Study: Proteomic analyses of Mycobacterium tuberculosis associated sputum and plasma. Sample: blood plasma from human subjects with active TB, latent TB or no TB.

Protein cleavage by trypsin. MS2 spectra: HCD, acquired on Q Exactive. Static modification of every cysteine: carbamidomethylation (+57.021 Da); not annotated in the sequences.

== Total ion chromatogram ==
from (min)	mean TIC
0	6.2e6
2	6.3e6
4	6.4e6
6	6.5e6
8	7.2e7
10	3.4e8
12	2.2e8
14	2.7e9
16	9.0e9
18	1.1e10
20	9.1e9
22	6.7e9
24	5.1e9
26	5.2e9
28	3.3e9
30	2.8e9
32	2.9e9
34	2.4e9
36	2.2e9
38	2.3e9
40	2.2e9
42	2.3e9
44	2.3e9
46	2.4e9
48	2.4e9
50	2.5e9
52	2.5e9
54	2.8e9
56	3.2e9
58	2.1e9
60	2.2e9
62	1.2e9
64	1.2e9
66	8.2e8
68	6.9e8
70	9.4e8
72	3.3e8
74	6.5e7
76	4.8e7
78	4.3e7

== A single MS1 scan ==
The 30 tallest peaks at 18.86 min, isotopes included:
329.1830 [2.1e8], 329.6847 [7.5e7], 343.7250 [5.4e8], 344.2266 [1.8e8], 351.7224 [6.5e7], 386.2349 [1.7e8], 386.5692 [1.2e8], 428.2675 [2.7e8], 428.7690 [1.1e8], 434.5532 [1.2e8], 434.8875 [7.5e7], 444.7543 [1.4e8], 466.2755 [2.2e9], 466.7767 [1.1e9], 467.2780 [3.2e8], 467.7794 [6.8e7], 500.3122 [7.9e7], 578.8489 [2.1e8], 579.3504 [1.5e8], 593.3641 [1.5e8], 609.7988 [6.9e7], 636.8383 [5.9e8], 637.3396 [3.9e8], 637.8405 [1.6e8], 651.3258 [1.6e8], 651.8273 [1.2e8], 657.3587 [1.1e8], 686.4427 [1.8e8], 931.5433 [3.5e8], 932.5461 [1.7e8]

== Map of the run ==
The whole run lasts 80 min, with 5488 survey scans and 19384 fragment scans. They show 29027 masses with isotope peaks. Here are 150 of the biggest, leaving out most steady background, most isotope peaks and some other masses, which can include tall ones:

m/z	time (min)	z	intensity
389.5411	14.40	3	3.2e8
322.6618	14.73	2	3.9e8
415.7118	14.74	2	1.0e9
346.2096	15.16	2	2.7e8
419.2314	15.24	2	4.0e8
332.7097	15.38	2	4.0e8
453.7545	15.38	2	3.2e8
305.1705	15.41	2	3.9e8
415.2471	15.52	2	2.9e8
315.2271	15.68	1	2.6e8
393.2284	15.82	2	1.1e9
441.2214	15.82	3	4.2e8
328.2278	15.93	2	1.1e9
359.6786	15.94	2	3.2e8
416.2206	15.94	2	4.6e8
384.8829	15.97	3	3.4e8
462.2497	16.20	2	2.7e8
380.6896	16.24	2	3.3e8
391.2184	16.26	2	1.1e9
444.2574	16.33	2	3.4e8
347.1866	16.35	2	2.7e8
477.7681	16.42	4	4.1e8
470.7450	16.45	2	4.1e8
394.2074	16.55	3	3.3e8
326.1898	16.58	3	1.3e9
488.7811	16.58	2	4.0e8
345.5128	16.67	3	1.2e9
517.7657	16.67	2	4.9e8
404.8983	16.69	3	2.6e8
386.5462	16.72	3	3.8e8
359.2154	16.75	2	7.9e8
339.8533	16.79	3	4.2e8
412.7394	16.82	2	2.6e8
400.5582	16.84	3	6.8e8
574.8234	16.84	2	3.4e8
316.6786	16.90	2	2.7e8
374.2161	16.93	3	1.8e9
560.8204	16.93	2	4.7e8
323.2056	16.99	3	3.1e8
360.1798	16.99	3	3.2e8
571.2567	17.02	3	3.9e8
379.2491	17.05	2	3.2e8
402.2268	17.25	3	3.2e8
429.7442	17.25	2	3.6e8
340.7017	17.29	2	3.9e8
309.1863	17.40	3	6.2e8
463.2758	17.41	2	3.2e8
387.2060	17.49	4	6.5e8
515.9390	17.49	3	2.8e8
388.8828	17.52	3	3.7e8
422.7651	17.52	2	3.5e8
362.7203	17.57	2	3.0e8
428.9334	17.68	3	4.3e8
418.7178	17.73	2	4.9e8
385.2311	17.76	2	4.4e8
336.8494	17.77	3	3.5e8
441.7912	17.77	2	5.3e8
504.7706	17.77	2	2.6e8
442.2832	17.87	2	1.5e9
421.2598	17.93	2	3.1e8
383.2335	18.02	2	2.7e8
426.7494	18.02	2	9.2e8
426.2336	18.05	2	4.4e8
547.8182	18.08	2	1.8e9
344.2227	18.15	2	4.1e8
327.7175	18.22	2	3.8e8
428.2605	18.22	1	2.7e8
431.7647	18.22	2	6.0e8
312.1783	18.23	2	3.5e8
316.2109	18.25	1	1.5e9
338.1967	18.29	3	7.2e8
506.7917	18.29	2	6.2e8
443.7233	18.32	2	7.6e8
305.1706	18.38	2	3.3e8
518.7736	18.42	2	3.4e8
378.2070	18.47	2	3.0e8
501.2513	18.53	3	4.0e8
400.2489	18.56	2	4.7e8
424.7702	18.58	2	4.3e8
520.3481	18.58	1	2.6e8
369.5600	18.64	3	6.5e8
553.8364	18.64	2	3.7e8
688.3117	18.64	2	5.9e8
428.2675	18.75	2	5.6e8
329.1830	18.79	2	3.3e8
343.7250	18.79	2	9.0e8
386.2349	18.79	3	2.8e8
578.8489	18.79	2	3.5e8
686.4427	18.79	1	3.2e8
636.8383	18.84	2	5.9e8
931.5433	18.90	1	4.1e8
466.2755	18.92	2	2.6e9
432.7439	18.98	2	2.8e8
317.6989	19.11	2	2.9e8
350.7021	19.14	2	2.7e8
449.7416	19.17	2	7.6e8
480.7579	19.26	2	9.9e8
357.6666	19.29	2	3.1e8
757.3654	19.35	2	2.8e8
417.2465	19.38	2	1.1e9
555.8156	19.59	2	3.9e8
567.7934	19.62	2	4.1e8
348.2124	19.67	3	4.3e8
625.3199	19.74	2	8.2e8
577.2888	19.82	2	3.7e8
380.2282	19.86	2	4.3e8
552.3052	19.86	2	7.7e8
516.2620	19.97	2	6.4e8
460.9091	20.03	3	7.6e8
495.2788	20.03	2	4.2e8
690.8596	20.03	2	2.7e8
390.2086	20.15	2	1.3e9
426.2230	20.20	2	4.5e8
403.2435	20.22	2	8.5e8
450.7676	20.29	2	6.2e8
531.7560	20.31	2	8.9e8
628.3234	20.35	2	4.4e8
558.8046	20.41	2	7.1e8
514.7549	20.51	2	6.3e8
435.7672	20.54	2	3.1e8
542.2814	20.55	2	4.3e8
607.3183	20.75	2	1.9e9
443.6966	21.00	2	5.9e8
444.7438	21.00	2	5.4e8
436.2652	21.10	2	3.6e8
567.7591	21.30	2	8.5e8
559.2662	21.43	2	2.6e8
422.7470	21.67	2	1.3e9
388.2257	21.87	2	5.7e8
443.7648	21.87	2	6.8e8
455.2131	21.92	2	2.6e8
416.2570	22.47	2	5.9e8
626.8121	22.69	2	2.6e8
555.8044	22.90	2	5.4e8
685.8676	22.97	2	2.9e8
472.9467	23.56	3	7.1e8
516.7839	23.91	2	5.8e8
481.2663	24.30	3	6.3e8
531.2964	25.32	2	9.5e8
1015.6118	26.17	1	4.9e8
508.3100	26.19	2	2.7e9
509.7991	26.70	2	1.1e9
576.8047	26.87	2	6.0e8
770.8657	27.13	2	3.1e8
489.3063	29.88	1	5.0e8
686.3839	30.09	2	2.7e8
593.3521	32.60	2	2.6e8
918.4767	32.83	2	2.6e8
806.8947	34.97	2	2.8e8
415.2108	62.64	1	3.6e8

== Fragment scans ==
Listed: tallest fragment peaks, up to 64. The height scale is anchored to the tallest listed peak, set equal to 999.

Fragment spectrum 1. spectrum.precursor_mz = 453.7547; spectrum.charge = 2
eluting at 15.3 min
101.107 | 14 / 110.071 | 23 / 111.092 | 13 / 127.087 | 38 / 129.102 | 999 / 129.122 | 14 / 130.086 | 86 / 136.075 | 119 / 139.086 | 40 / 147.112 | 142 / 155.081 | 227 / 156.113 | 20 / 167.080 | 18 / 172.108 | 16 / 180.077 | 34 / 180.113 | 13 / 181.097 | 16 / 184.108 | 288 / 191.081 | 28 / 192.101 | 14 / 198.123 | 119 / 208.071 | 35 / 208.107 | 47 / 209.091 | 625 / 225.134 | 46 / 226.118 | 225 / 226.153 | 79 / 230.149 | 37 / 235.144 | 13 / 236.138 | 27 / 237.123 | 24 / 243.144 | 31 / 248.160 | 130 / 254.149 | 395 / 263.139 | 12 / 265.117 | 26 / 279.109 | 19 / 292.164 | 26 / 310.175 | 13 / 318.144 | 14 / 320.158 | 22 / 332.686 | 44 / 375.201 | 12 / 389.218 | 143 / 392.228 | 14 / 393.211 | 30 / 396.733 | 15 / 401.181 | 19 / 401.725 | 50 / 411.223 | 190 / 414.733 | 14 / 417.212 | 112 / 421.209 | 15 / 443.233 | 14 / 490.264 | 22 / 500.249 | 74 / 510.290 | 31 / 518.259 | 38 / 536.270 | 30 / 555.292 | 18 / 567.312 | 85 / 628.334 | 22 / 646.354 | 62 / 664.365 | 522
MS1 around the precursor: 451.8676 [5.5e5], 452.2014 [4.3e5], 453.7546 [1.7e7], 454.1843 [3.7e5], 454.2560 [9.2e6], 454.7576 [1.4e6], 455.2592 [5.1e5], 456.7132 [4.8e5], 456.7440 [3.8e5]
Matched peaks: 147.112 is y1 +K | 248.160 is y2 +T | 411.223 is y3 +Y | 510.290 is y4 +V | 567.312 is y5 +G | 664.365 is y6 +P | 332.686 is y6^2 | 396.733 is y7^2 +K | 243.144 is b2 +NK | 129.102 is y1-H2O | 130.086 is y1-NH3 | 230.149 is y2-H2O | 393.211 is y3-H2O | 646.354 is y6-H2O | 225.134 is b2-H2O | 226.118 is b2-NH3 | 254.149 is int PGV | 320.158 is int GVY | 417.212 is int PGVY | 421.209 is int GVYT | 518.259 is int PGVYT | 101.107 is immonium K | 136.075 is immonium Y
Proposed sequence: NKPGVYTK
Reliability: almost certain

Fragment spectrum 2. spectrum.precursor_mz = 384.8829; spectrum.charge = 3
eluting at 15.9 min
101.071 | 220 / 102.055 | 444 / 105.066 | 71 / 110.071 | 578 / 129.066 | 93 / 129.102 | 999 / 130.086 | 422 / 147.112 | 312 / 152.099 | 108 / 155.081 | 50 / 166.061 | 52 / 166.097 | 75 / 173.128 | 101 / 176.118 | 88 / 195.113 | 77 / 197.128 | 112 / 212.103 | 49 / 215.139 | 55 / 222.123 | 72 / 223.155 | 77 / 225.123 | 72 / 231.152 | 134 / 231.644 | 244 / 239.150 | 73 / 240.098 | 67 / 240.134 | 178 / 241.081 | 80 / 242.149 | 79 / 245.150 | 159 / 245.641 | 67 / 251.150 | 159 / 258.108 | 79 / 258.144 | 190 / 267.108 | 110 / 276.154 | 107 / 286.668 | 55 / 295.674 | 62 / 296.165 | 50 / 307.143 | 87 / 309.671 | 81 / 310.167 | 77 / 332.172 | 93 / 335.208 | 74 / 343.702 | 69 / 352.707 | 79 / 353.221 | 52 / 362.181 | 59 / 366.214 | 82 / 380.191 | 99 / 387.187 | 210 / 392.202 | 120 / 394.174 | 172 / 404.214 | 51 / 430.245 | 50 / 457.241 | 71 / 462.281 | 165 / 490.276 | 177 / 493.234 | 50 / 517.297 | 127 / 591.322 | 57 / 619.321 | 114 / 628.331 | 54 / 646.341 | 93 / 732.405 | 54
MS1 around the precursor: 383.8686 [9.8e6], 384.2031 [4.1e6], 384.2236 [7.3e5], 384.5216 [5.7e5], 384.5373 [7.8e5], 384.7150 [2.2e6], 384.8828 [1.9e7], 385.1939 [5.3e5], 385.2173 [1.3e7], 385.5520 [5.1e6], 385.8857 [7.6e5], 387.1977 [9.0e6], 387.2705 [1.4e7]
Matched peaks: 147.112 is y1 +K | 276.154 is y2 +E | 404.214 is y3 +Q | 517.297 is y4 +L | 646.341 is y5 +E | 392.202 is y6^2 +H | 129.102 is y1-H2O | 130.086 is y1-NH3 | 258.144 is y2-H2O | 387.187 is y3-NH3 | 628.331 is y5-H2O | 239.150 is b2-H2O | 240.134 is b2-NH3 | 353.221 is b3-NH3 | 490.276 is b4-NH3 | 245.150 is b4-H2O^2 | 245.641 is b4-NH3^2 | 619.321 is b5-NH3 | 309.671 is b5-H2O^2 | 310.167 is b5-NH3^2 | 732.405 is b6-NH3 | 366.214 is b6-H2O^2 | 430.245 is b7-H2O^2 | 101.071 is a1 | 223.155 is int LH-CO | 240.098 is int QE-H2O | 242.149 is int LQ | 251.150 is int LH | 258.108 is int QE | 267.108 is int HE | 362.181 is int LHE-H2O | 380.191 is int LHE | 102.055 is immonium E | 110.071 is immonium H
Proposed sequence: QKLHELQEK
Reliability: almost certain

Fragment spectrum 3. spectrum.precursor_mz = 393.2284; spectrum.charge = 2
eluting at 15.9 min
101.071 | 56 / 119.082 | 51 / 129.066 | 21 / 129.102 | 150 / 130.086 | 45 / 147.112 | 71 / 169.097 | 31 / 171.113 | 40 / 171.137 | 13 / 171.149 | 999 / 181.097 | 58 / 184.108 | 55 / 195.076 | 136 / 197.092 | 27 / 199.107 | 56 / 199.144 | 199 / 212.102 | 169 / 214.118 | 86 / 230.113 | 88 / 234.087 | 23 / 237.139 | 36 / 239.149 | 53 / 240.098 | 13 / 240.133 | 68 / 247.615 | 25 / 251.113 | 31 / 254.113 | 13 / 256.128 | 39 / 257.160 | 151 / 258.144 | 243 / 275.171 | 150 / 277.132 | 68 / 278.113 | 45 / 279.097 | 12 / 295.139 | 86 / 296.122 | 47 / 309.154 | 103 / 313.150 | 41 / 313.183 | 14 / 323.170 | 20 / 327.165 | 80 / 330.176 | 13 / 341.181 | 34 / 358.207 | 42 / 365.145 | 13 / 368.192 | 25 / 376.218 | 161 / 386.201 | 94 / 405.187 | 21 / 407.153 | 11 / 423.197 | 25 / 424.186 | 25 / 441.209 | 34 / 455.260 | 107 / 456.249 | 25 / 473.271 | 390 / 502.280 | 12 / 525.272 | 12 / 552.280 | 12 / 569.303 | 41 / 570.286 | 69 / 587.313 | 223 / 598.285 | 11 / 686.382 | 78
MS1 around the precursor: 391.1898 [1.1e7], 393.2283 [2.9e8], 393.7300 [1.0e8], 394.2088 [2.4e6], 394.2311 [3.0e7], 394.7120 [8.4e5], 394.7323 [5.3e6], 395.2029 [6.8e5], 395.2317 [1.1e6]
Matched peaks: 147.112 is y1 +K | 275.171 is y2 +Q | 376.218 is y3 +T | 473.271 is y4 +P | 237.139 is y4^2 | 587.313 is y5 +N | 686.382 is y6 +V | 199.144 is b2 +VV | 313.183 is b3 +N | 129.102 is y1-H2O | 130.086 is y1-NH3 | 257.160 is y2-H2O | 258.144 is y2-NH3 | 358.207 is y3-H2O | 455.260 is y4-H2O | 569.303 is y5-H2O | 570.286 is y5-NH3 | 171.149 is a2 | 171.113 is int PT-CO | 181.097 is int PT-H2O | 184.108 is int NP-CO | 199.107 is int PT | 212.102 is int NP | 214.118 is int VN | 230.113 is int TQ | 295.139 is int NPT-H2O | 309.154 is int PTQ-H2O | 313.150 is int NPT | 327.165 is int PTQ | 441.209 is int NPTQ | 101.071 is immonium Q
Proposed sequence: VVNPTQK
Reliability: almost certain

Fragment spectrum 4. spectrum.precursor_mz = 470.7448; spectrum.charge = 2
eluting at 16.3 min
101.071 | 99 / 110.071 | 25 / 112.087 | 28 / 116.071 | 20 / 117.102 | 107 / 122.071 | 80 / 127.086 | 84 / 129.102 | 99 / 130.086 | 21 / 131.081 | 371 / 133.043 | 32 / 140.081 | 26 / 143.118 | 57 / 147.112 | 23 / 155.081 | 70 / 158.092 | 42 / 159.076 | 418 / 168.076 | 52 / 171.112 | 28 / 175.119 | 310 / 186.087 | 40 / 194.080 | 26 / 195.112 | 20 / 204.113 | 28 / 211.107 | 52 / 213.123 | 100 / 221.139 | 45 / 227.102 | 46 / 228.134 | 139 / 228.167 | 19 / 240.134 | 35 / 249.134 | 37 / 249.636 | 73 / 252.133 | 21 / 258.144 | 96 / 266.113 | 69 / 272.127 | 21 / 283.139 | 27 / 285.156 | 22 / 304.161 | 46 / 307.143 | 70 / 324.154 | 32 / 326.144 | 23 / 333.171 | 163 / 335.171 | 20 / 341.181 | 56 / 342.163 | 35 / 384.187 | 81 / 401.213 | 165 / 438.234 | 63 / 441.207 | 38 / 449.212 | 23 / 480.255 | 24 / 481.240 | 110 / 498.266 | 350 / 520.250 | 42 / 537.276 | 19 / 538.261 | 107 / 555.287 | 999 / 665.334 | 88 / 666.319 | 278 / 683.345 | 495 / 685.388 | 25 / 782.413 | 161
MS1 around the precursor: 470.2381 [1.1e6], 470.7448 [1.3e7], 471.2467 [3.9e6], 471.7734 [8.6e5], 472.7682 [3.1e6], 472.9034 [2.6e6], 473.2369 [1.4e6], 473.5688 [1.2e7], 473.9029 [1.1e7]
Matched peaks: 175.119 is y1 +R | 304.161 is y2 +E | 401.213 is y3 +P | 498.266 is y4 +P | 249.636 is y4^2 | 555.287 is y5 +G | 683.345 is y6 +Q | 782.413 is y7 +V | 159.076 is b2 +SA | 258.144 is b3 +V | 158.092 is y1-NH3 | 384.187 is y3-NH3 | 480.255 is y4-H2O | 481.240 is y4-NH3 | 537.276 is y5-H2O | 538.261 is y5-NH3 | 665.334 is y6-H2O | 666.319 is y6-NH3 | 333.171 is y6-H2O^2 | 240.134 is b3-H2O | 131.081 is a2 | 127.086 is int GP-CO | 143.118 is int AV-CO | 155.081 is int GP | 171.112 is int AV | 186.087 is int QG | 195.112 is int PP | 227.102 is int PE | 228.134 is int VQ | 252.133 is int GPP | 283.139 is int QGP | 285.156 is int VQG | 324.154 is int PPE | 101.071 is immonium Q | 112.087 is immonium R-NH3
Proposed sequence: SAVQGPPER
Reliability: almost certain

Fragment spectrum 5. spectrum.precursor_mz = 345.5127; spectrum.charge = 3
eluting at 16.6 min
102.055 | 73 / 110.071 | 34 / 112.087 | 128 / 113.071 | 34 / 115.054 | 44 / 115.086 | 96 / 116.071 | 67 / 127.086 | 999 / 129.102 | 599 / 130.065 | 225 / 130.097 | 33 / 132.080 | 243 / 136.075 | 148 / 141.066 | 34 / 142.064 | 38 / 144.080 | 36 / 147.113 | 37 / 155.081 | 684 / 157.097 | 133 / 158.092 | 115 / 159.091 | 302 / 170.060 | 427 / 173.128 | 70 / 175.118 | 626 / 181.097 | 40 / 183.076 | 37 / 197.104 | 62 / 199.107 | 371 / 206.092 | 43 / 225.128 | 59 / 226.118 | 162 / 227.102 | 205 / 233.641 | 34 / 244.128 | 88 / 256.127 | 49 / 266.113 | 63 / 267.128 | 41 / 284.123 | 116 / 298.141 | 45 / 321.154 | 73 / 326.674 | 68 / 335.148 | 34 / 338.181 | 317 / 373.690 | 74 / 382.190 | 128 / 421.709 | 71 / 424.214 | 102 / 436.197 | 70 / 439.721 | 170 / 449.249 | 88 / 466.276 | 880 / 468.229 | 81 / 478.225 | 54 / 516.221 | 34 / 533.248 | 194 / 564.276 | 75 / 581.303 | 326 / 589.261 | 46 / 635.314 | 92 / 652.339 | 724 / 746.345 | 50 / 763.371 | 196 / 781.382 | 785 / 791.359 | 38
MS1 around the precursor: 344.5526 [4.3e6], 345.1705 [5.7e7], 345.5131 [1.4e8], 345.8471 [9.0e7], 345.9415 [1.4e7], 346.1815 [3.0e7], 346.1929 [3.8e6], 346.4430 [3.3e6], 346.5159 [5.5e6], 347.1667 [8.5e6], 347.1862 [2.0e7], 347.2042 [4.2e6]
Matched peaks: 175.118 is y1 +R | 338.181 is y2 +Y | 466.276 is y3 +K | 233.641 is y3^2 | 581.303 is y4 +D | 652.339 is y5 +A | 326.674 is y5^2 | 781.382 is y6 +E | 439.721 is y7^2 +P | 468.229 is y8^2 +G | 157.097 is b2 +VG | 158.092 is y1-NH3 | 321.154 is y2-NH3 | 449.249 is y3-NH3 | 225.128 is y3-NH3^2 | 564.276 is y4-NH3 | 635.314 is y5-NH3 | 763.371 is y6-H2O | 382.190 is y6-H2O^2 | 421.709 is b8-H2O^2 | 129.102 is a2 | 127.086 is int GP-CO | 155.081 is int GP | 199.107 is int PE-CO | 227.102 is int PE | 244.128 is int DK | 266.113 is int GPE-H2O | 284.123 is int GPE | 298.141 is int PEA | 478.225 is int ADKY | 102.055 is immonium E | 112.087 is immonium R-NH3 | 136.075 is immonium Y
Proposed sequence: VGPEADKYR
Reliability: almost certain

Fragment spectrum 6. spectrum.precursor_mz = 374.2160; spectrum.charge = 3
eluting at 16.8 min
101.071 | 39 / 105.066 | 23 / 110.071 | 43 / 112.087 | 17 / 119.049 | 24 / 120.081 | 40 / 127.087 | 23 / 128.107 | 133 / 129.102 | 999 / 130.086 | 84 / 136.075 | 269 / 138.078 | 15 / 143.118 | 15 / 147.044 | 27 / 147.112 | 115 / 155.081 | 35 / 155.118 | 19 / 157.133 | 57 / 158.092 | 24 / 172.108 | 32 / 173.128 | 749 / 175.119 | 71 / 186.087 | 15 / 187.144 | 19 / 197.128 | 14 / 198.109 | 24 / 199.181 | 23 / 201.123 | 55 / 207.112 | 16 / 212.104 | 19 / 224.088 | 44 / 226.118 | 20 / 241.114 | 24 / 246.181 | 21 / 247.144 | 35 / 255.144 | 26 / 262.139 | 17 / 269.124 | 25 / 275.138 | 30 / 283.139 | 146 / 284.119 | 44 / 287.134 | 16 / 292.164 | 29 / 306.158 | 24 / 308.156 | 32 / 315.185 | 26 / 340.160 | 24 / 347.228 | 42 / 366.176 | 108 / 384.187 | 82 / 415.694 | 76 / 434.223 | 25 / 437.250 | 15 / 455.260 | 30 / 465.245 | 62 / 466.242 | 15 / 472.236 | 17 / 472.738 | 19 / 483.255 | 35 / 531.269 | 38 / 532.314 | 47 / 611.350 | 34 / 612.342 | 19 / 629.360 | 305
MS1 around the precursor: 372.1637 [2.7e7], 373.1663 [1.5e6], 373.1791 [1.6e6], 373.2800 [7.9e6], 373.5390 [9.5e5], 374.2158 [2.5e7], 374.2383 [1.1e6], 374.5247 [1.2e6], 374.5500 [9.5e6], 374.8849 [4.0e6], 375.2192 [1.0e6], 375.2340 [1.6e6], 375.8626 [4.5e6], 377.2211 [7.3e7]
Matched peaks: 147.112 is y1 +K | 246.181 is y2 +V | 347.228 is y3 +T | 629.360 is y6 +PGQ | 315.185 is y6^2 | 201.123 is b2 +SI | 129.102 is y1-H2O | 130.086 is y1-NH3 | 611.350 is y6-H2O | 173.128 is a2 | 269.124 is int GQT-H2O | 283.139 is int PGQ | 287.134 is int GQT | 384.187 is int PGQT | 483.255 is int PGQTV | 101.071 is immonium Q | 136.075 is immonium Y
Proposed sequence: SIYKPGQTVK
Reliability: almost certain

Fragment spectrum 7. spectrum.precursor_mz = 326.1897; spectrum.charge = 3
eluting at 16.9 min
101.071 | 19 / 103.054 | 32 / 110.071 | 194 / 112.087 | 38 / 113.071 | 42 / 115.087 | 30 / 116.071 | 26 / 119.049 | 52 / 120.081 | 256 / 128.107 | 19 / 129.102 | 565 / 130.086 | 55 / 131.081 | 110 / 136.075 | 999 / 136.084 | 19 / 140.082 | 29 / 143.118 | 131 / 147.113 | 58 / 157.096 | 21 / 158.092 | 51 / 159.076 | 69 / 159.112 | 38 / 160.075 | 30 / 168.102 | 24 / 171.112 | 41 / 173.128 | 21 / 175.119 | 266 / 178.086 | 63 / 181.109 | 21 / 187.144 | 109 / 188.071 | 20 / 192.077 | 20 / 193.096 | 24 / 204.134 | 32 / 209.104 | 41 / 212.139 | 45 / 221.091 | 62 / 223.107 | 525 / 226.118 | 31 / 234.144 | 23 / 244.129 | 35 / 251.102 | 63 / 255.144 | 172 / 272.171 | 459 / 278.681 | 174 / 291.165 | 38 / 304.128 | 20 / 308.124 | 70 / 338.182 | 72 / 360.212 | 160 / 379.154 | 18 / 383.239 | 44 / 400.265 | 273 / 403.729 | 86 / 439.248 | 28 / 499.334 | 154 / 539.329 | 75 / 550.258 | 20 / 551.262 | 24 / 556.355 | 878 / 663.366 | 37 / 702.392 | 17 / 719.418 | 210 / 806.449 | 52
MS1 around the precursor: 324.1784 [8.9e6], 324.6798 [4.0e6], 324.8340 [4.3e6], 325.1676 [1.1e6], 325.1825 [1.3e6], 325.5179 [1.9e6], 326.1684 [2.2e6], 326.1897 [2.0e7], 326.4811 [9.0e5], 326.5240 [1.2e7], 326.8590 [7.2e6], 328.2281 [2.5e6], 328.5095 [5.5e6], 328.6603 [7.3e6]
Matched peaks: 175.119 is y1 +R | 272.171 is y2 +P | 400.265 is y3 +K | 499.334 is y4 +V | 556.355 is y5 +G | 278.681 is y5^2 | 719.418 is y6 +Y | 360.212 is y6^2 | 806.449 is y7 +S | 403.729 is y7^2 | 439.248 is y8^2 +A | 171.112 is b2 +VA | 158.092 is y1-NH3 | 255.144 is y2-NH3 | 383.239 is y3-NH3 | 539.329 is y5-NH3 | 702.392 is y6-NH3 | 143.118 is a2 | 129.102 is int GV-CO | 131.081 is int AS-CO | 157.096 is int GV | 159.076 is int AS | 193.096 is int YG-CO | 221.091 is int YG | 223.107 is int SY-CO | 251.102 is int SY | 308.124 is int SYG | 112.087 is immonium R-NH3 | 136.075 is immonium Y
Proposed sequence: VASYGVKPR
Reliability: almost certain

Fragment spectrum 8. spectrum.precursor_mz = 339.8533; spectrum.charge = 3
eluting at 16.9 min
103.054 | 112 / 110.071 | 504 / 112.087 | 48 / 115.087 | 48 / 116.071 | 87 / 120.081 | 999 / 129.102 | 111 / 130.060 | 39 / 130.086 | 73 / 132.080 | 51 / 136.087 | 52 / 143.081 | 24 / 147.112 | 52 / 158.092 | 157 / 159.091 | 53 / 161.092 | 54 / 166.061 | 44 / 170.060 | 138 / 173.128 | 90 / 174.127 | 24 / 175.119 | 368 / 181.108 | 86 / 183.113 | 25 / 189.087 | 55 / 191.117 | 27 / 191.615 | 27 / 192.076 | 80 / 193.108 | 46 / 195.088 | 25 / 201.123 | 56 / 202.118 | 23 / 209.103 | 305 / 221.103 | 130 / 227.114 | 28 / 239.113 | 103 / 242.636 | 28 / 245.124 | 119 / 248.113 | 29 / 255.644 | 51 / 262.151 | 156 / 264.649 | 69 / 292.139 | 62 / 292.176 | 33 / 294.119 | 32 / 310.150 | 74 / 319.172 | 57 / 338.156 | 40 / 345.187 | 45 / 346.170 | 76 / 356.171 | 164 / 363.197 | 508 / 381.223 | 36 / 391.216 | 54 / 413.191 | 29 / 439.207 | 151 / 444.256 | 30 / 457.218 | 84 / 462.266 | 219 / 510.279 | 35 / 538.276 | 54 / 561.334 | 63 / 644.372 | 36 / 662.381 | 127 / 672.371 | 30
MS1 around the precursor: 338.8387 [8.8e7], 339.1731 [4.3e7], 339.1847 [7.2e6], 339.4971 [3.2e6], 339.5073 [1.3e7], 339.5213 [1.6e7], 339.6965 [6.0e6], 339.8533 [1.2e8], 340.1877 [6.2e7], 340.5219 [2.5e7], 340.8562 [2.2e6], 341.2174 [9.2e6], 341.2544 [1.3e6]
Matched peaks: 175.119 is y1 +R | 262.151 is y2 +S | 363.197 is y3 +T | 462.266 is y4 +V | 561.334 is y5 +V | 662.381 is y6 +T | 356.171 is b3 +FAH | 457.218 is b4 +T | 158.092 is y1-NH3 | 245.124 is y2-NH3 | 345.187 is y3-H2O | 346.170 is y3-NH3 | 444.256 is y4-H2O | 644.372 is y6-H2O | 391.216 is y7-H2O^2 | 439.207 is b4-H2O | 538.276 is b5-H2O | 319.172 is b6-H2O^2 | 191.117 is a2 | 161.092 is int TS-CO | 173.128 is int TV-CO | 181.108 is int AH-CO | 183.113 is int TV-H2O | 189.087 is int TS | 201.123 is int TV | 209.103 is int AH | 221.103 is int HT-H2O | 239.113 is int HT | 292.139 is int AHT-H2O | 310.150 is int AHT | 110.071 is immonium H | 112.087 is immonium R-NH3 | 120.081 is immonium F
Proposed sequence: FAHTVVTSR
Reliability: almost certain

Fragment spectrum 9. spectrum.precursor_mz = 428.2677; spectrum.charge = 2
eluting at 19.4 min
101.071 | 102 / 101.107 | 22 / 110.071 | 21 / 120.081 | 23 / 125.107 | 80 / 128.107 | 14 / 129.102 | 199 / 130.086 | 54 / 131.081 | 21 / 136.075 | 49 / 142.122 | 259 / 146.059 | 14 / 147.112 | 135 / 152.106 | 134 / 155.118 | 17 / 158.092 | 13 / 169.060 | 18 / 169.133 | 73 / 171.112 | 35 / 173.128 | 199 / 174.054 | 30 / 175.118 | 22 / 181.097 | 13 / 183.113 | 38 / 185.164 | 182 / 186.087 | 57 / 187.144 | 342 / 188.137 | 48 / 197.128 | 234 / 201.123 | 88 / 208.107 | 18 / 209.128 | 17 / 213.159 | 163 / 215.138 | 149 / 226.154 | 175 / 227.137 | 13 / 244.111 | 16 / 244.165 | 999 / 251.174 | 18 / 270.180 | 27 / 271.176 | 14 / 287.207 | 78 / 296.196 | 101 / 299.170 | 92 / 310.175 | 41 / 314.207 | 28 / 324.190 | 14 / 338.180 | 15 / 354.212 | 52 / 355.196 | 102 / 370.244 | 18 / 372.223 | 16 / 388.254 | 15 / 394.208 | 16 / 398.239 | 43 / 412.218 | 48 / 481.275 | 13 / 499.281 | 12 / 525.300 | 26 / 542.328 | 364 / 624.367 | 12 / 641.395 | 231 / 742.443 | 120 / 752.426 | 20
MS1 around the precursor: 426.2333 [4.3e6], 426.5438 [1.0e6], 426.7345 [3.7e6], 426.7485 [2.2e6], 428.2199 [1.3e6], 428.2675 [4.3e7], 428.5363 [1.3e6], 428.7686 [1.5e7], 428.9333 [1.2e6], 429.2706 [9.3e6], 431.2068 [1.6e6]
Matched peaks: 147.112 is y1 +K | 244.165 is y2 +P | 186.087 is b2 +QG | 299.170 is b3 +L | 499.281 is b5 +TV | 129.102 is y1-H2O | 130.086 is y1-NH3 | 226.154 is y2-H2O | 227.137 is y2-NH3 | 270.180 is y5-H2O^2 | 169.060 is b2-NH3 | 481.275 is b5-H2O | 101.071 is a1 | 158.092 is a2 | 271.176 is a3 | 296.196 is int LTV-H2O | 314.207 is int LTV | 101.107 is immonium K
Proposed sequence: QGLTVLPK
Reliability: highly likely

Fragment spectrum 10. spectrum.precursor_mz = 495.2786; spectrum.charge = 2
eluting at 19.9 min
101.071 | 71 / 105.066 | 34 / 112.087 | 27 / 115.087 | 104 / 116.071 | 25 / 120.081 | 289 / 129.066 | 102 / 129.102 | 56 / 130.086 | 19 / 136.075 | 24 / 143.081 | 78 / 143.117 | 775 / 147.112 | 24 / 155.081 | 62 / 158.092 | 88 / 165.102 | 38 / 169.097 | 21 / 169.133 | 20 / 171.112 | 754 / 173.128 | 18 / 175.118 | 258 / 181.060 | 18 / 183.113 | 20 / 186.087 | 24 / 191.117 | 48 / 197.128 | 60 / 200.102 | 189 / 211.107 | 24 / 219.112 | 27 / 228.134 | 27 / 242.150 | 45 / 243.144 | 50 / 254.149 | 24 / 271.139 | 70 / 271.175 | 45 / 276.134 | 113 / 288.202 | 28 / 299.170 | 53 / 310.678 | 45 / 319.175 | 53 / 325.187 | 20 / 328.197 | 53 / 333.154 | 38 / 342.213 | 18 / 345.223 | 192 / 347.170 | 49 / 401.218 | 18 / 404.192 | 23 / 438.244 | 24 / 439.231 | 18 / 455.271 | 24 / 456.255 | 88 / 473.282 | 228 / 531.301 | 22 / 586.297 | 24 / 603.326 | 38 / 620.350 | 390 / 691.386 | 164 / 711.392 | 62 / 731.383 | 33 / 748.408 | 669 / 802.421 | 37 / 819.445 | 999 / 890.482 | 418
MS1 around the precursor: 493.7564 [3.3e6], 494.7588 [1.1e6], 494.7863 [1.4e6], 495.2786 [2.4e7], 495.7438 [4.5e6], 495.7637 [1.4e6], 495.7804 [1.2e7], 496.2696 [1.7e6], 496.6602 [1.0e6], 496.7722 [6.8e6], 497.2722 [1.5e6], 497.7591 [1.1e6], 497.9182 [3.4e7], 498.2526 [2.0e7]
Matched peaks: 175.118 is y1 +R | 288.202 is y2 +L | 345.223 is y3 +G | 473.282 is y4 +Q | 620.350 is y5 +F | 310.678 is y5^2 | 691.386 is y6 +A | 748.408 is y7 +G | 819.445 is y8 +A | 890.482 is y9 +A | 171.112 is b2 +VA | 242.150 is b3 +A | 299.170 is b4 +G | 158.092 is y1-NH3 | 271.175 is y2-NH3 | 328.197 is y3-NH3 | 455.271 is y4-H2O | 456.255 is y4-NH3 | 603.326 is y5-NH3 | 731.383 is y7-NH3 | 802.421 is y8-NH3 | 143.117 is a2 | 115.087 is int AA-CO | 129.066 is int AG | 143.081 is int AA | 186.087 is int QG | 191.117 is int AF-CO | 200.102 is int AAG | 219.112 is int AF | 271.139 is int AAGA | 276.134 is int FQ | 333.154 is int FQG | 347.170 is int AFQ | 404.192 is int GAFQ | 101.071 is immonium Q | 112.087 is immonium R-NH3 | 120.081 is immonium F
Proposed sequence: VAAGAFQGLR
Reliability: almost certain

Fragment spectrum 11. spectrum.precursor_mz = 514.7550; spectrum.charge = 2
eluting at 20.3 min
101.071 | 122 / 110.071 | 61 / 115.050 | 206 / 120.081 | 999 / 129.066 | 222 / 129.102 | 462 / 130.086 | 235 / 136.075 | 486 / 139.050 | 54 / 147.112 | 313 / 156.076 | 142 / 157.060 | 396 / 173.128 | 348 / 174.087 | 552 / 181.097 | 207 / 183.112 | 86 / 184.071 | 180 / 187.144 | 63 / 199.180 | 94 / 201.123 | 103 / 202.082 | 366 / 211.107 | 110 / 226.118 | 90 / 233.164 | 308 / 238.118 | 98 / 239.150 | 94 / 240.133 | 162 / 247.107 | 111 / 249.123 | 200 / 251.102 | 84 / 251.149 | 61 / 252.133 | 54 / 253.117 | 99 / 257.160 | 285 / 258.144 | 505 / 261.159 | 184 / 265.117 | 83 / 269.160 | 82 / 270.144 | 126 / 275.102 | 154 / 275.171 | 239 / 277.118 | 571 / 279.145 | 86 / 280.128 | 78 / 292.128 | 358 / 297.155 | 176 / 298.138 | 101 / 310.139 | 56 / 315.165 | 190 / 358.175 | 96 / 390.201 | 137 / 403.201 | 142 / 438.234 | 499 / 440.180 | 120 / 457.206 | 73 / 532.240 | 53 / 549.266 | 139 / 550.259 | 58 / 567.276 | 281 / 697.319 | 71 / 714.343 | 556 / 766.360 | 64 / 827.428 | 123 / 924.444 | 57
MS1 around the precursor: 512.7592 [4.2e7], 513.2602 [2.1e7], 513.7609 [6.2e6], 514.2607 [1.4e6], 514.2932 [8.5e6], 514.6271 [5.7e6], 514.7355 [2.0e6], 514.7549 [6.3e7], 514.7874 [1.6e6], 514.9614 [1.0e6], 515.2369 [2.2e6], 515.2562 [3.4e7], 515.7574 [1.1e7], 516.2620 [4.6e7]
Matched peaks: 147.112 is y1 +K | 275.171 is y2 +Q | 438.234 is y3 +Y | 567.276 is y4 +E | 714.343 is y5 +F | 827.428 is y6 +L | 202.082 is b2 +NS | 315.165 is b3 +L | 129.102 is y1-H2O | 130.086 is y1-NH3 | 257.160 is y2-H2O | 258.144 is y2-NH3 | 549.266 is y4-H2O | 697.319 is y5-NH3 | 184.071 is b2-H2O | 297.155 is b3-H2O | 298.138 is b3-NH3 | 174.087 is a2 | 173.128 is int SL-CO | 183.112 is int SL-H2O | 201.123 is int SL | 233.164 is int LF-CO | 249.123 is int FE-CO | 261.159 is int LF | 277.118 is int FE | 292.128 is int YQ | 390.201 is int LFE | 440.180 is int FEY | 101.071 is immonium Q | 120.081 is immonium F | 136.075 is immonium Y
Proposed sequence: NSLFEYQK
Reliability: almost certain

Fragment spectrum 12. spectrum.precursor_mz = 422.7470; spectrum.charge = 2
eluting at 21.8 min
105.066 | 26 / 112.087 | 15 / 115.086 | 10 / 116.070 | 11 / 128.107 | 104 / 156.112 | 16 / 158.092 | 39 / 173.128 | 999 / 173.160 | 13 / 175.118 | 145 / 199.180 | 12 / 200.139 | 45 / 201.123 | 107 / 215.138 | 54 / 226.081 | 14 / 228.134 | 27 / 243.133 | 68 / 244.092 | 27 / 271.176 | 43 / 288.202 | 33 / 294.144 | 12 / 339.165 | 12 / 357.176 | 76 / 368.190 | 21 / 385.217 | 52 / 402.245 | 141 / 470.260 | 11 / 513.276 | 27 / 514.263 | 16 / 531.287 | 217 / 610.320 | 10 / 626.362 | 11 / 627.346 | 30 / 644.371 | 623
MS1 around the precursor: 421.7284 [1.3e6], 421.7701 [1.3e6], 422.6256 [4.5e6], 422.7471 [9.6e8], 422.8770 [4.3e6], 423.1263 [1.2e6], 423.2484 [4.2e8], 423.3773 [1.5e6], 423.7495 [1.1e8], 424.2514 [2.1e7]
Matched peaks: 175.118 is y1 +R | 288.202 is y2 +L | 402.245 is y3 +N | 531.287 is y4 +E | 644.371 is y5 +L | 201.123 is b2 +SI | 158.092 is y1-NH3 | 271.176 is y2-NH3 | 385.217 is y3-NH3 | 513.276 is y4-H2O | 514.263 is y4-NH3 | 626.362 is y5-H2O | 627.346 is y5-NH3 | 173.128 is a2 | 200.139 is int NL-CO | 215.138 is int LE-CO | 226.081 is int EN-H2O | 228.134 is int NL | 243.133 is int LE | 244.092 is int EN | 339.165 is int LEN-H2O | 357.176 is int LEN | 470.260 is int ILEN | 112.087 is immonium R-NH3
Proposed sequence: SILENLR
Reliability: almost certain

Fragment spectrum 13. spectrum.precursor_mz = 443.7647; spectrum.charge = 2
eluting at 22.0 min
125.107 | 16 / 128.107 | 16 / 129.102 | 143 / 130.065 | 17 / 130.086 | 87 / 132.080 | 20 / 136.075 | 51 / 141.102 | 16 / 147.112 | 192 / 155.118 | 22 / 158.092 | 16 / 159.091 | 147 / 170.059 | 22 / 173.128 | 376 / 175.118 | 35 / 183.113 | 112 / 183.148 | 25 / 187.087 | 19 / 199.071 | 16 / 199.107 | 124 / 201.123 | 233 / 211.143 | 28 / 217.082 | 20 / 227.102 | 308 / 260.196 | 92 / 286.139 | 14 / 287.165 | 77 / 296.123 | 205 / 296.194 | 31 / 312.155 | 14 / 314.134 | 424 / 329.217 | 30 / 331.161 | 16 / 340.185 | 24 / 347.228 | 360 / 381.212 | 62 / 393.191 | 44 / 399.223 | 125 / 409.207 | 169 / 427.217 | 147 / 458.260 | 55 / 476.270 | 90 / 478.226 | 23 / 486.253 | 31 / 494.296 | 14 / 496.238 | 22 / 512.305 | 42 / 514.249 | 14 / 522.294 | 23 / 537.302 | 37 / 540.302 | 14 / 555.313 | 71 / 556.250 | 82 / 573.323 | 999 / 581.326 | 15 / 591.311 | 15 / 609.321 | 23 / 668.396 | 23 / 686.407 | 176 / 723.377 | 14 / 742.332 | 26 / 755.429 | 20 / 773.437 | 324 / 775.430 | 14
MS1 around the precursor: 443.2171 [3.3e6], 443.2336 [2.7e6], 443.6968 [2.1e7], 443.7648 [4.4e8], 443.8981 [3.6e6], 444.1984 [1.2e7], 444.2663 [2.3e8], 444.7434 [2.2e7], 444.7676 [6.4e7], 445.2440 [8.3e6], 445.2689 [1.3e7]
Matched peaks: 147.112 is y1 +K | 260.196 is y2 +L | 347.228 is y3 +S | 476.270 is y4 +E | 573.323 is y5 +P | 287.165 is y5^2 | 686.407 is y6 +L | 773.437 is y7 +S | 201.123 is b2 +IS | 540.302 is b5 +LPE | 129.102 is y1-H2O | 130.086 is y1-NH3 | 329.217 is y3-H2O | 458.260 is y4-H2O | 555.313 is y5-H2O | 668.396 is y6-H2O | 755.429 is y7-H2O | 183.113 is b2-H2O | 296.194 is b3-H2O | 522.294 is b5-H2O | 609.321 is b6-H2O | 173.128 is a2 | 512.305 is a5 | 183.148 is int LP-CO | 199.071 is int ES-H2O | 199.107 is int PE-CO | 211.143 is int LP | 217.082 is int ES | 227.102 is int PE | 296.123 is int PES-H2O | 314.134 is int PES | 340.185 is int LPE | 427.217 is int SLPE
Proposed sequence: ISLPESLK
Reliability: almost certain

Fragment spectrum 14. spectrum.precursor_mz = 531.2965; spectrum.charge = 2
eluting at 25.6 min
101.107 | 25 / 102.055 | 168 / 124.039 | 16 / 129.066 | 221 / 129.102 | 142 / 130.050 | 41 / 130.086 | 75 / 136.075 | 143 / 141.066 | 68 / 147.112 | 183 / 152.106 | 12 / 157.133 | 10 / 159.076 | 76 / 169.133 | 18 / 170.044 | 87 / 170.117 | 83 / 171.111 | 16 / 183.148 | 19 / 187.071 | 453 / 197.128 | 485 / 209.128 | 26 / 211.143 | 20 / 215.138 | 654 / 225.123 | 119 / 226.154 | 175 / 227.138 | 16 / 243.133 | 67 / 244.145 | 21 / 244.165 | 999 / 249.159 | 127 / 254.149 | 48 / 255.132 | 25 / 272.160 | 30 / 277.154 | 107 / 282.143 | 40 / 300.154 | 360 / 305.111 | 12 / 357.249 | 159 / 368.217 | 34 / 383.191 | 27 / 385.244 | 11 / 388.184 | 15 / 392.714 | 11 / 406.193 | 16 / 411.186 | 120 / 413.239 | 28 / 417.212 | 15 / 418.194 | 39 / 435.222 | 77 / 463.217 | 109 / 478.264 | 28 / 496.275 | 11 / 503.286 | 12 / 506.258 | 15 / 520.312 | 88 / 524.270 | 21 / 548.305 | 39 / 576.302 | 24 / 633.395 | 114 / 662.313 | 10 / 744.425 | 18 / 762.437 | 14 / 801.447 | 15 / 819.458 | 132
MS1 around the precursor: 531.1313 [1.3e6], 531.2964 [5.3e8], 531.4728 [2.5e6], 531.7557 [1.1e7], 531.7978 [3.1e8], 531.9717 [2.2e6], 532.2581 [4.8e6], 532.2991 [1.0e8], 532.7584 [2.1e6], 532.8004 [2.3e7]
Matched peaks: 147.112 is y1 +K | 244.165 is y2 +P | 357.249 is y3 +L | 520.312 is y4 +Y | 633.395 is y5 +L | 762.437 is y6 +E | 819.458 is y7 +G | 243.133 is b2 +EI | 300.154 is b3 +G | 129.102 is y1-H2O | 130.086 is y1-NH3 | 226.154 is y2-H2O | 227.138 is y2-NH3 | 503.286 is y4-NH3 | 744.425 is y6-H2O | 801.447 is y7-H2O | 225.123 is b2-H2O | 282.143 is b3-H2O | 411.186 is b4-H2O | 524.270 is b5-H2O | 102.055 is a1 | 215.138 is a2 | 272.160 is a3 | 159.076 is int GE-CO | 171.111 is int IG | 183.148 is int LP-CO | 187.071 is int GE | 211.143 is int LP | 249.159 is int LY-CO | 277.154 is int LY | 388.184 is int ELY-H2O | 406.193 is int ELY | 413.239 is int IGEL | 463.217 is int GELY | 101.107 is immonium K | 136.075 is immonium Y
Proposed sequence: EIGELYLPK
Reliability: almost certain

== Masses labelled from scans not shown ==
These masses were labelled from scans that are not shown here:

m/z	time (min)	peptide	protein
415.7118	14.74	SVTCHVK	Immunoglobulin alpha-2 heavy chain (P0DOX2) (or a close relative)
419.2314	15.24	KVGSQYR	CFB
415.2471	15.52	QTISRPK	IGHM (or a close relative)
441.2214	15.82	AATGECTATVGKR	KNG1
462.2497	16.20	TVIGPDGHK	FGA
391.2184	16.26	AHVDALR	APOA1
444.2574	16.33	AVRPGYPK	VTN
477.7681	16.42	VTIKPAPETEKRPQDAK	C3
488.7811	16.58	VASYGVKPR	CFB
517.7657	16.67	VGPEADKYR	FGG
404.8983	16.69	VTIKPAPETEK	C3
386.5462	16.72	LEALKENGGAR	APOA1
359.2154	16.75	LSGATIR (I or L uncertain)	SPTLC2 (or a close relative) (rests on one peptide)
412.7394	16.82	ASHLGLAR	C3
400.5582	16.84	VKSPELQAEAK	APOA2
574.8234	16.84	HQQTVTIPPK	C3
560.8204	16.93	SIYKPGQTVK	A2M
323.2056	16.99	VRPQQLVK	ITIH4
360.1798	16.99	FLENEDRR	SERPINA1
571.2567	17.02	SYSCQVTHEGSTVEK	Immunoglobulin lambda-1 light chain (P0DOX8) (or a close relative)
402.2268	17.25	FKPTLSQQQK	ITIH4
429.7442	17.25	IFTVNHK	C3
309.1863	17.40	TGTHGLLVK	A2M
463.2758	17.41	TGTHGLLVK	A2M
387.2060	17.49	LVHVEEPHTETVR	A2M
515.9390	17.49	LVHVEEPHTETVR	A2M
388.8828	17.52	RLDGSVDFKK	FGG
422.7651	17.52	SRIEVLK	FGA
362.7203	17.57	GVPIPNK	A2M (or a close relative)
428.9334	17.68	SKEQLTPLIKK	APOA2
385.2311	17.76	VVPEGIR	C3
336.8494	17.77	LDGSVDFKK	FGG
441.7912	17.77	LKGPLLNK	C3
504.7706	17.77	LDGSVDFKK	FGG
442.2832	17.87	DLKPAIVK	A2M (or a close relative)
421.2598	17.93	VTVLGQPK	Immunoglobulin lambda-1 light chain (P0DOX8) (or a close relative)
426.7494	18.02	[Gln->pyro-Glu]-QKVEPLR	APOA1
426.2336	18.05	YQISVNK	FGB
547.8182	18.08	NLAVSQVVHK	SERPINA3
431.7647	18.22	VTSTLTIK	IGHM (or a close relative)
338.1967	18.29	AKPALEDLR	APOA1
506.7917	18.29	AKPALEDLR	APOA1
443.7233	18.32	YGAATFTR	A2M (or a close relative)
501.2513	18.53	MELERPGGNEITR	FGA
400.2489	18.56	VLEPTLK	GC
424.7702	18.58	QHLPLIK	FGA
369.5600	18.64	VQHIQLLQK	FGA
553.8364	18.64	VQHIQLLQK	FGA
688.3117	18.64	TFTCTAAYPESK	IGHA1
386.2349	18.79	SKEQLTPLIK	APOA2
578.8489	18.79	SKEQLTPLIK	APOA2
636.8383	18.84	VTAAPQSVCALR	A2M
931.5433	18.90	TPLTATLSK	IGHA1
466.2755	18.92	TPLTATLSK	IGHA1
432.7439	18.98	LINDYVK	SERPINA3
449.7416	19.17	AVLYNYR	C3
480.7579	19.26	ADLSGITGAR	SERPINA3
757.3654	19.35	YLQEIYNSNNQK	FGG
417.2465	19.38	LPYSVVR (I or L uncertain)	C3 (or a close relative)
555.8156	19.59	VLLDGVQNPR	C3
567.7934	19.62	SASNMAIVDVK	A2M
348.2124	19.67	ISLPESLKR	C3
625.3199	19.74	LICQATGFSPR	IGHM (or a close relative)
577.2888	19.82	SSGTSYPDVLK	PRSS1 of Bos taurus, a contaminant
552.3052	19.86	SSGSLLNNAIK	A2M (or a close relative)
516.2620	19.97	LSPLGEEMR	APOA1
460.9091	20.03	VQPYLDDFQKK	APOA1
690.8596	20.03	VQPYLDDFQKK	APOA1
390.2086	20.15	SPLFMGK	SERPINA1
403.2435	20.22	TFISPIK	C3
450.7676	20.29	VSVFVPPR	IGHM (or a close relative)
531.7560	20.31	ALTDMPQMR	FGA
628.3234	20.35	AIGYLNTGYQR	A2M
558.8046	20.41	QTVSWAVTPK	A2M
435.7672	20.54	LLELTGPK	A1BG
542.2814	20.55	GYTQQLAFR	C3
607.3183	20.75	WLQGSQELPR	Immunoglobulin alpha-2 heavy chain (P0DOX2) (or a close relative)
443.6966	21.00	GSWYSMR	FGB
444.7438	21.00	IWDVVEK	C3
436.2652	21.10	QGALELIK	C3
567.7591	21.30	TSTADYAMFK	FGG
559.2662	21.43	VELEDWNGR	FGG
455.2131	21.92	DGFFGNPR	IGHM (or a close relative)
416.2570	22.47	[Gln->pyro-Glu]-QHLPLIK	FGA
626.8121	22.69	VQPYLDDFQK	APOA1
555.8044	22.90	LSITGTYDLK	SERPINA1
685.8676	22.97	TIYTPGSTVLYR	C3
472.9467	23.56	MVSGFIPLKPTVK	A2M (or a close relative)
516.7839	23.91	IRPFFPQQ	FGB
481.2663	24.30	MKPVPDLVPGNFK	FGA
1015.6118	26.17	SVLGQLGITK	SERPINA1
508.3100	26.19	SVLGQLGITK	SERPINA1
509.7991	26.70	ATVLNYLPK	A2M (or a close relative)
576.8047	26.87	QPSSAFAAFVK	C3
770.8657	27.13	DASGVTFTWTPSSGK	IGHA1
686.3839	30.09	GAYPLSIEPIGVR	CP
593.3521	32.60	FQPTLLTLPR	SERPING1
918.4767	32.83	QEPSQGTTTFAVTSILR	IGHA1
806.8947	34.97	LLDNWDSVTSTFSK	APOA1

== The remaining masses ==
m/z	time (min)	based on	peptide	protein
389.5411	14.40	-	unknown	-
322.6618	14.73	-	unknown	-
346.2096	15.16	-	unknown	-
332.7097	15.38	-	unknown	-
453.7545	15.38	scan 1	NKPGVYTK	PRSS1 of Bos taurus (or a close relative), a contaminant
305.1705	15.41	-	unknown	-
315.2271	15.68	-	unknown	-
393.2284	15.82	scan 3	VVNPTQK	SERPINA1 (or a close relative)
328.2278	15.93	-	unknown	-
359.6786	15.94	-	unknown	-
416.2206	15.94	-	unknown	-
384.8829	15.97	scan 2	QKLHELQEK	APOA1
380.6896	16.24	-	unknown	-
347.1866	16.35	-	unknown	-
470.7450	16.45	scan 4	SAVQGPPER	IGHA1 (or a close relative)
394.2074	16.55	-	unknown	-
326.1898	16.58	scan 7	VASYGVKPR	CFB
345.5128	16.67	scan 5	VGPEADKYR	FGG
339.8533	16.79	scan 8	FAHTVVTSR	ITIH4
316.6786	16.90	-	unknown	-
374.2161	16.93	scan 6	SIYKPGQTVK	A2M
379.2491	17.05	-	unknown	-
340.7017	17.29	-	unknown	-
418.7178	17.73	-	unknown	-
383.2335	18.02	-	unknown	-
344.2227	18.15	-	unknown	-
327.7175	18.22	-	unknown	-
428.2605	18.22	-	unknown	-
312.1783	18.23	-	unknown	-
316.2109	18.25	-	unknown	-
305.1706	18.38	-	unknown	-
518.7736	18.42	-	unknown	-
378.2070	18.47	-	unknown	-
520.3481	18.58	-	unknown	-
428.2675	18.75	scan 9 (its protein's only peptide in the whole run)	QGLTVLPK	NUP153 (rests on one peptide)
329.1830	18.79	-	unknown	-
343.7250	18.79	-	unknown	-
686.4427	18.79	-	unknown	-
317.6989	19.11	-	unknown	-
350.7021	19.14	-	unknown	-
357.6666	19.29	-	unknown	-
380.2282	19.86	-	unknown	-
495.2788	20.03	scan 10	VAAGAFQGLR	LRG1
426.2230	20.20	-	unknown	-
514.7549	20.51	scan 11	NSLFEYQK	FGA
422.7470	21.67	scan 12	SILENLR	FGB
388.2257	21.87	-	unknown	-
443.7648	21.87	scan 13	ISLPESLK	C3 (or a close relative)
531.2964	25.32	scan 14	EIGELYLPK	SERPINA3
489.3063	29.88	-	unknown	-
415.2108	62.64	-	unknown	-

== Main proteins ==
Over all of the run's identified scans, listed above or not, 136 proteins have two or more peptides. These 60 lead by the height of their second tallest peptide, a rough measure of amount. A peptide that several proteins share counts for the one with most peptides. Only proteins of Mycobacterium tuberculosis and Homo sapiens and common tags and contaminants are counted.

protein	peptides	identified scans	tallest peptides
Alpha-2-macroglobulin (A2M, P01023)	63	1114	1.8e9 1.5e9 1.1e9
Immunoglobulin alpha-2 heavy chain (P0DOX2)	16	314	1.9e9 1.4e9 1.0e9
Alpha-1-antitrypsin (SERPINA1, P01009)	25	362	2.7e9 1.3e9 1.1e9
Alpha-1-antichymotrypsin (SERPINA3, P01011)	23	356	1.8e9 9.9e8 9.5e8
Apolipoprotein A-I (APOA1, P02647)	35	502	1.1e9 9.2e8 7.6e8
Fibrinogen alpha chain (FGA, P02671)	47	463	9.5e8 8.9e8 6.5e8
Complement C3 (C3, P01024)	94	1172	1.1e9 8.5e8 7.6e8
Fibrinogen gamma chain (FGG, P02679)	28	296	1.2e9 8.5e8 3.7e8
Immunoglobulin heavy constant mu (IGHM, P01871)	20	297	8.2e8 6.2e8 6.0e8
Fibrinogen beta chain (FGB, P02675)	39	541	1.3e9 5.9e8 5.8e8
Immunoglobulin heavy constant alpha 1 (IGHA1, P01876)	9	438	2.6e9 5.9e8 4.1e8
Apolipoprotein A-II (APOA2, P02652)	7	19	6.8e8 4.3e8 3.5e8
Complement factor B (CFB, P00751)	27	199	1.3e9 4.0e8 2.1e8
Serine protease 1 (PRSS1, P00760, Bos taurus), a common contaminant	12	123	3.7e8 3.2e8 2.0e8
Inter-alpha-trypsin inhibitor heavy chain H4 (ITIH4, Q14624)	22	81	4.2e8 3.2e8 3.1e8
Alpha-1B-glycoprotein (A1BG, P04217)	10	197	3.5e8 3.1e8 2.8e8
Immunoglobulin lambda-1 light chain (P0DOX8) (or a close relative)	8	151	3.9e8 3.1e8 2.1e8
Kininogen-1 (KNG1, P01042)	17	126	4.2e8 2.5e8 2.1e8
Complement factor H (CFH, P08603)	40	206	2.3e8 2.1e8 1.5e8
C4b-binding protein alpha chain (C4BPA, P04003)	20	116	2.0e8 1.9e8 1.3e8
Complement C4-B (C4B, P0C0L5)	49	199	2.5e8 1.8e8 1.6e8
Leucine-rich alpha-2-glycoprotein (LRG1, P02750)	9	109	4.2e8 1.8e8 8.8e7
Vitamin D-binding protein (GC, P02774)	16	87	4.7e8 1.8e8 1.3e8
Plasma protease C1 inhibitor (SERPING1, P05155)	15	128	2.6e8 1.5e8 1.2e8
Vitronectin (VTN, P04004)	11	55	3.4e8 1.4e8 6.2e7
Antithrombin-III (SERPINC1, P01008)	13	40	2.0e8 1.4e8 6.4e7
Immunoglobulin kappa light chain (P0DOX7)	13	223	2.5e8 1.3e8 5.6e7
Apolipoprotein B-100 (APOB, P04114)	90	304	1.3e8 1.1e8 9.4e7
Ceruloplasmin (CP, P00450)	28	113	2.7e8 1.1e8 1.0e8
C-reactive protein (CRP, P02741)	4	24	1.1e8 1.1e8 6.0e7
Alpha-1-acid glycoprotein 1 (ORM1, P02763)	6	9	1.8e8 1.1e8 3.8e7
Plasminogen (PLG, P00747)	24	50	1.1e8 9.1e7 5.4e7
Platelet basic protein (PPBP, P02775)	3	6	1.0e8 8.9e7 1.7e7
Inter-alpha-trypsin inhibitor heavy chain H2 (ITIH2, P19823)	17	61	9.2e7 8.6e7 7.1e7
Heparin cofactor 2 (SERPIND1, P05546)	8	42	1.0e8 8.0e7 7.4e7
Corticosteroid-binding globulin (SERPINA6, P08185)	6	15	1.5e8 6.7e7 4.6e7
Prothrombin (F2, P00734)	11	125	1.1e8 6.3e7 4.7e7
Complement C5 (C5, P01031)	29	56	1.1e8 6.2e7 4.9e7
Beta-2-glycoprotein 1 (APOH, P02749)	6	17	1.1e8 6.1e7 2.8e7
Complement component C9 (C9, P02748)	9	80	1.6e8 6.0e7 4.3e7
Apolipoprotein A-IV (APOA4, P06727)	12	26	7.9e7 6.0e7 5.3e7
Serum amyloid A-4 protein (SAA4, P35542)	3	5	1.8e8 5.8e7 6.3e6
Immunoglobulin lambda constant 2 (IGLC2, P0DOY2) (or a close relative)	2	96	1.4e8 5.6e7
Gelsolin (GSN, P06396)	13	21	7.4e7 5.4e7 4.8e7
Hemoglobin subunit alpha (HBA1, P69905)	4	10	1.2e8 4.9e7 8.8e6
Neutrophil defensin 3 (DEFA3, P59666) (or a close relative)	2	2	5.1e7 4.8e7
Haptoglobin (HP, P00738)	11	30	4.9e7 4.6e7 3.8e7
Serum amyloid P-component (APCS, P02743)	6	60	8.4e7 4.3e7 3.3e7
Inter-alpha-trypsin inhibitor heavy chain H1 (ITIH1, P19827)	12	58	2.1e8 4.3e7 3.9e7
Complement component C8 gamma chain (C8G, P07360)	6	16	4.6e7 4.1e7 1.8e7
Fibronectin (FN1, P02751)	12	18	5.2e7 4.0e7 1.8e7
Angiotensinogen (AGT, P01019)	5	55	5.4e7 3.9e7 3.5e7
Complement C1s subcomponent (C1S, P09871)	5	5	6.0e7 3.9e7 1.7e7
Zinc-alpha-2-glycoprotein (AZGP1, P25311)	9	27	4.9e7 3.7e7 3.5e7
Clusterin (CLU, P10909)	7	15	1.5e8 3.7e7 2.7e7
AT-rich interactive domain-containing protein 2 (ARID2, Q68CP9)	2	3	2.5e8 3.7e7
Peroxiredoxin-2 (PRDX2, P32119)	2	2	5.5e7 3.6e7
Hemoglobin subunit beta (HBB, P68871)	5	23	8.4e7 3.5e7 1.8e7
Protein S100-A8 (S100A8, P05109)	6	9	4.4e7 3.5e7 1.5e7
Alpha-2-antiplasmin (SERPINF2, P08697)	13	32	4.4e7 3.4e7 3.4e7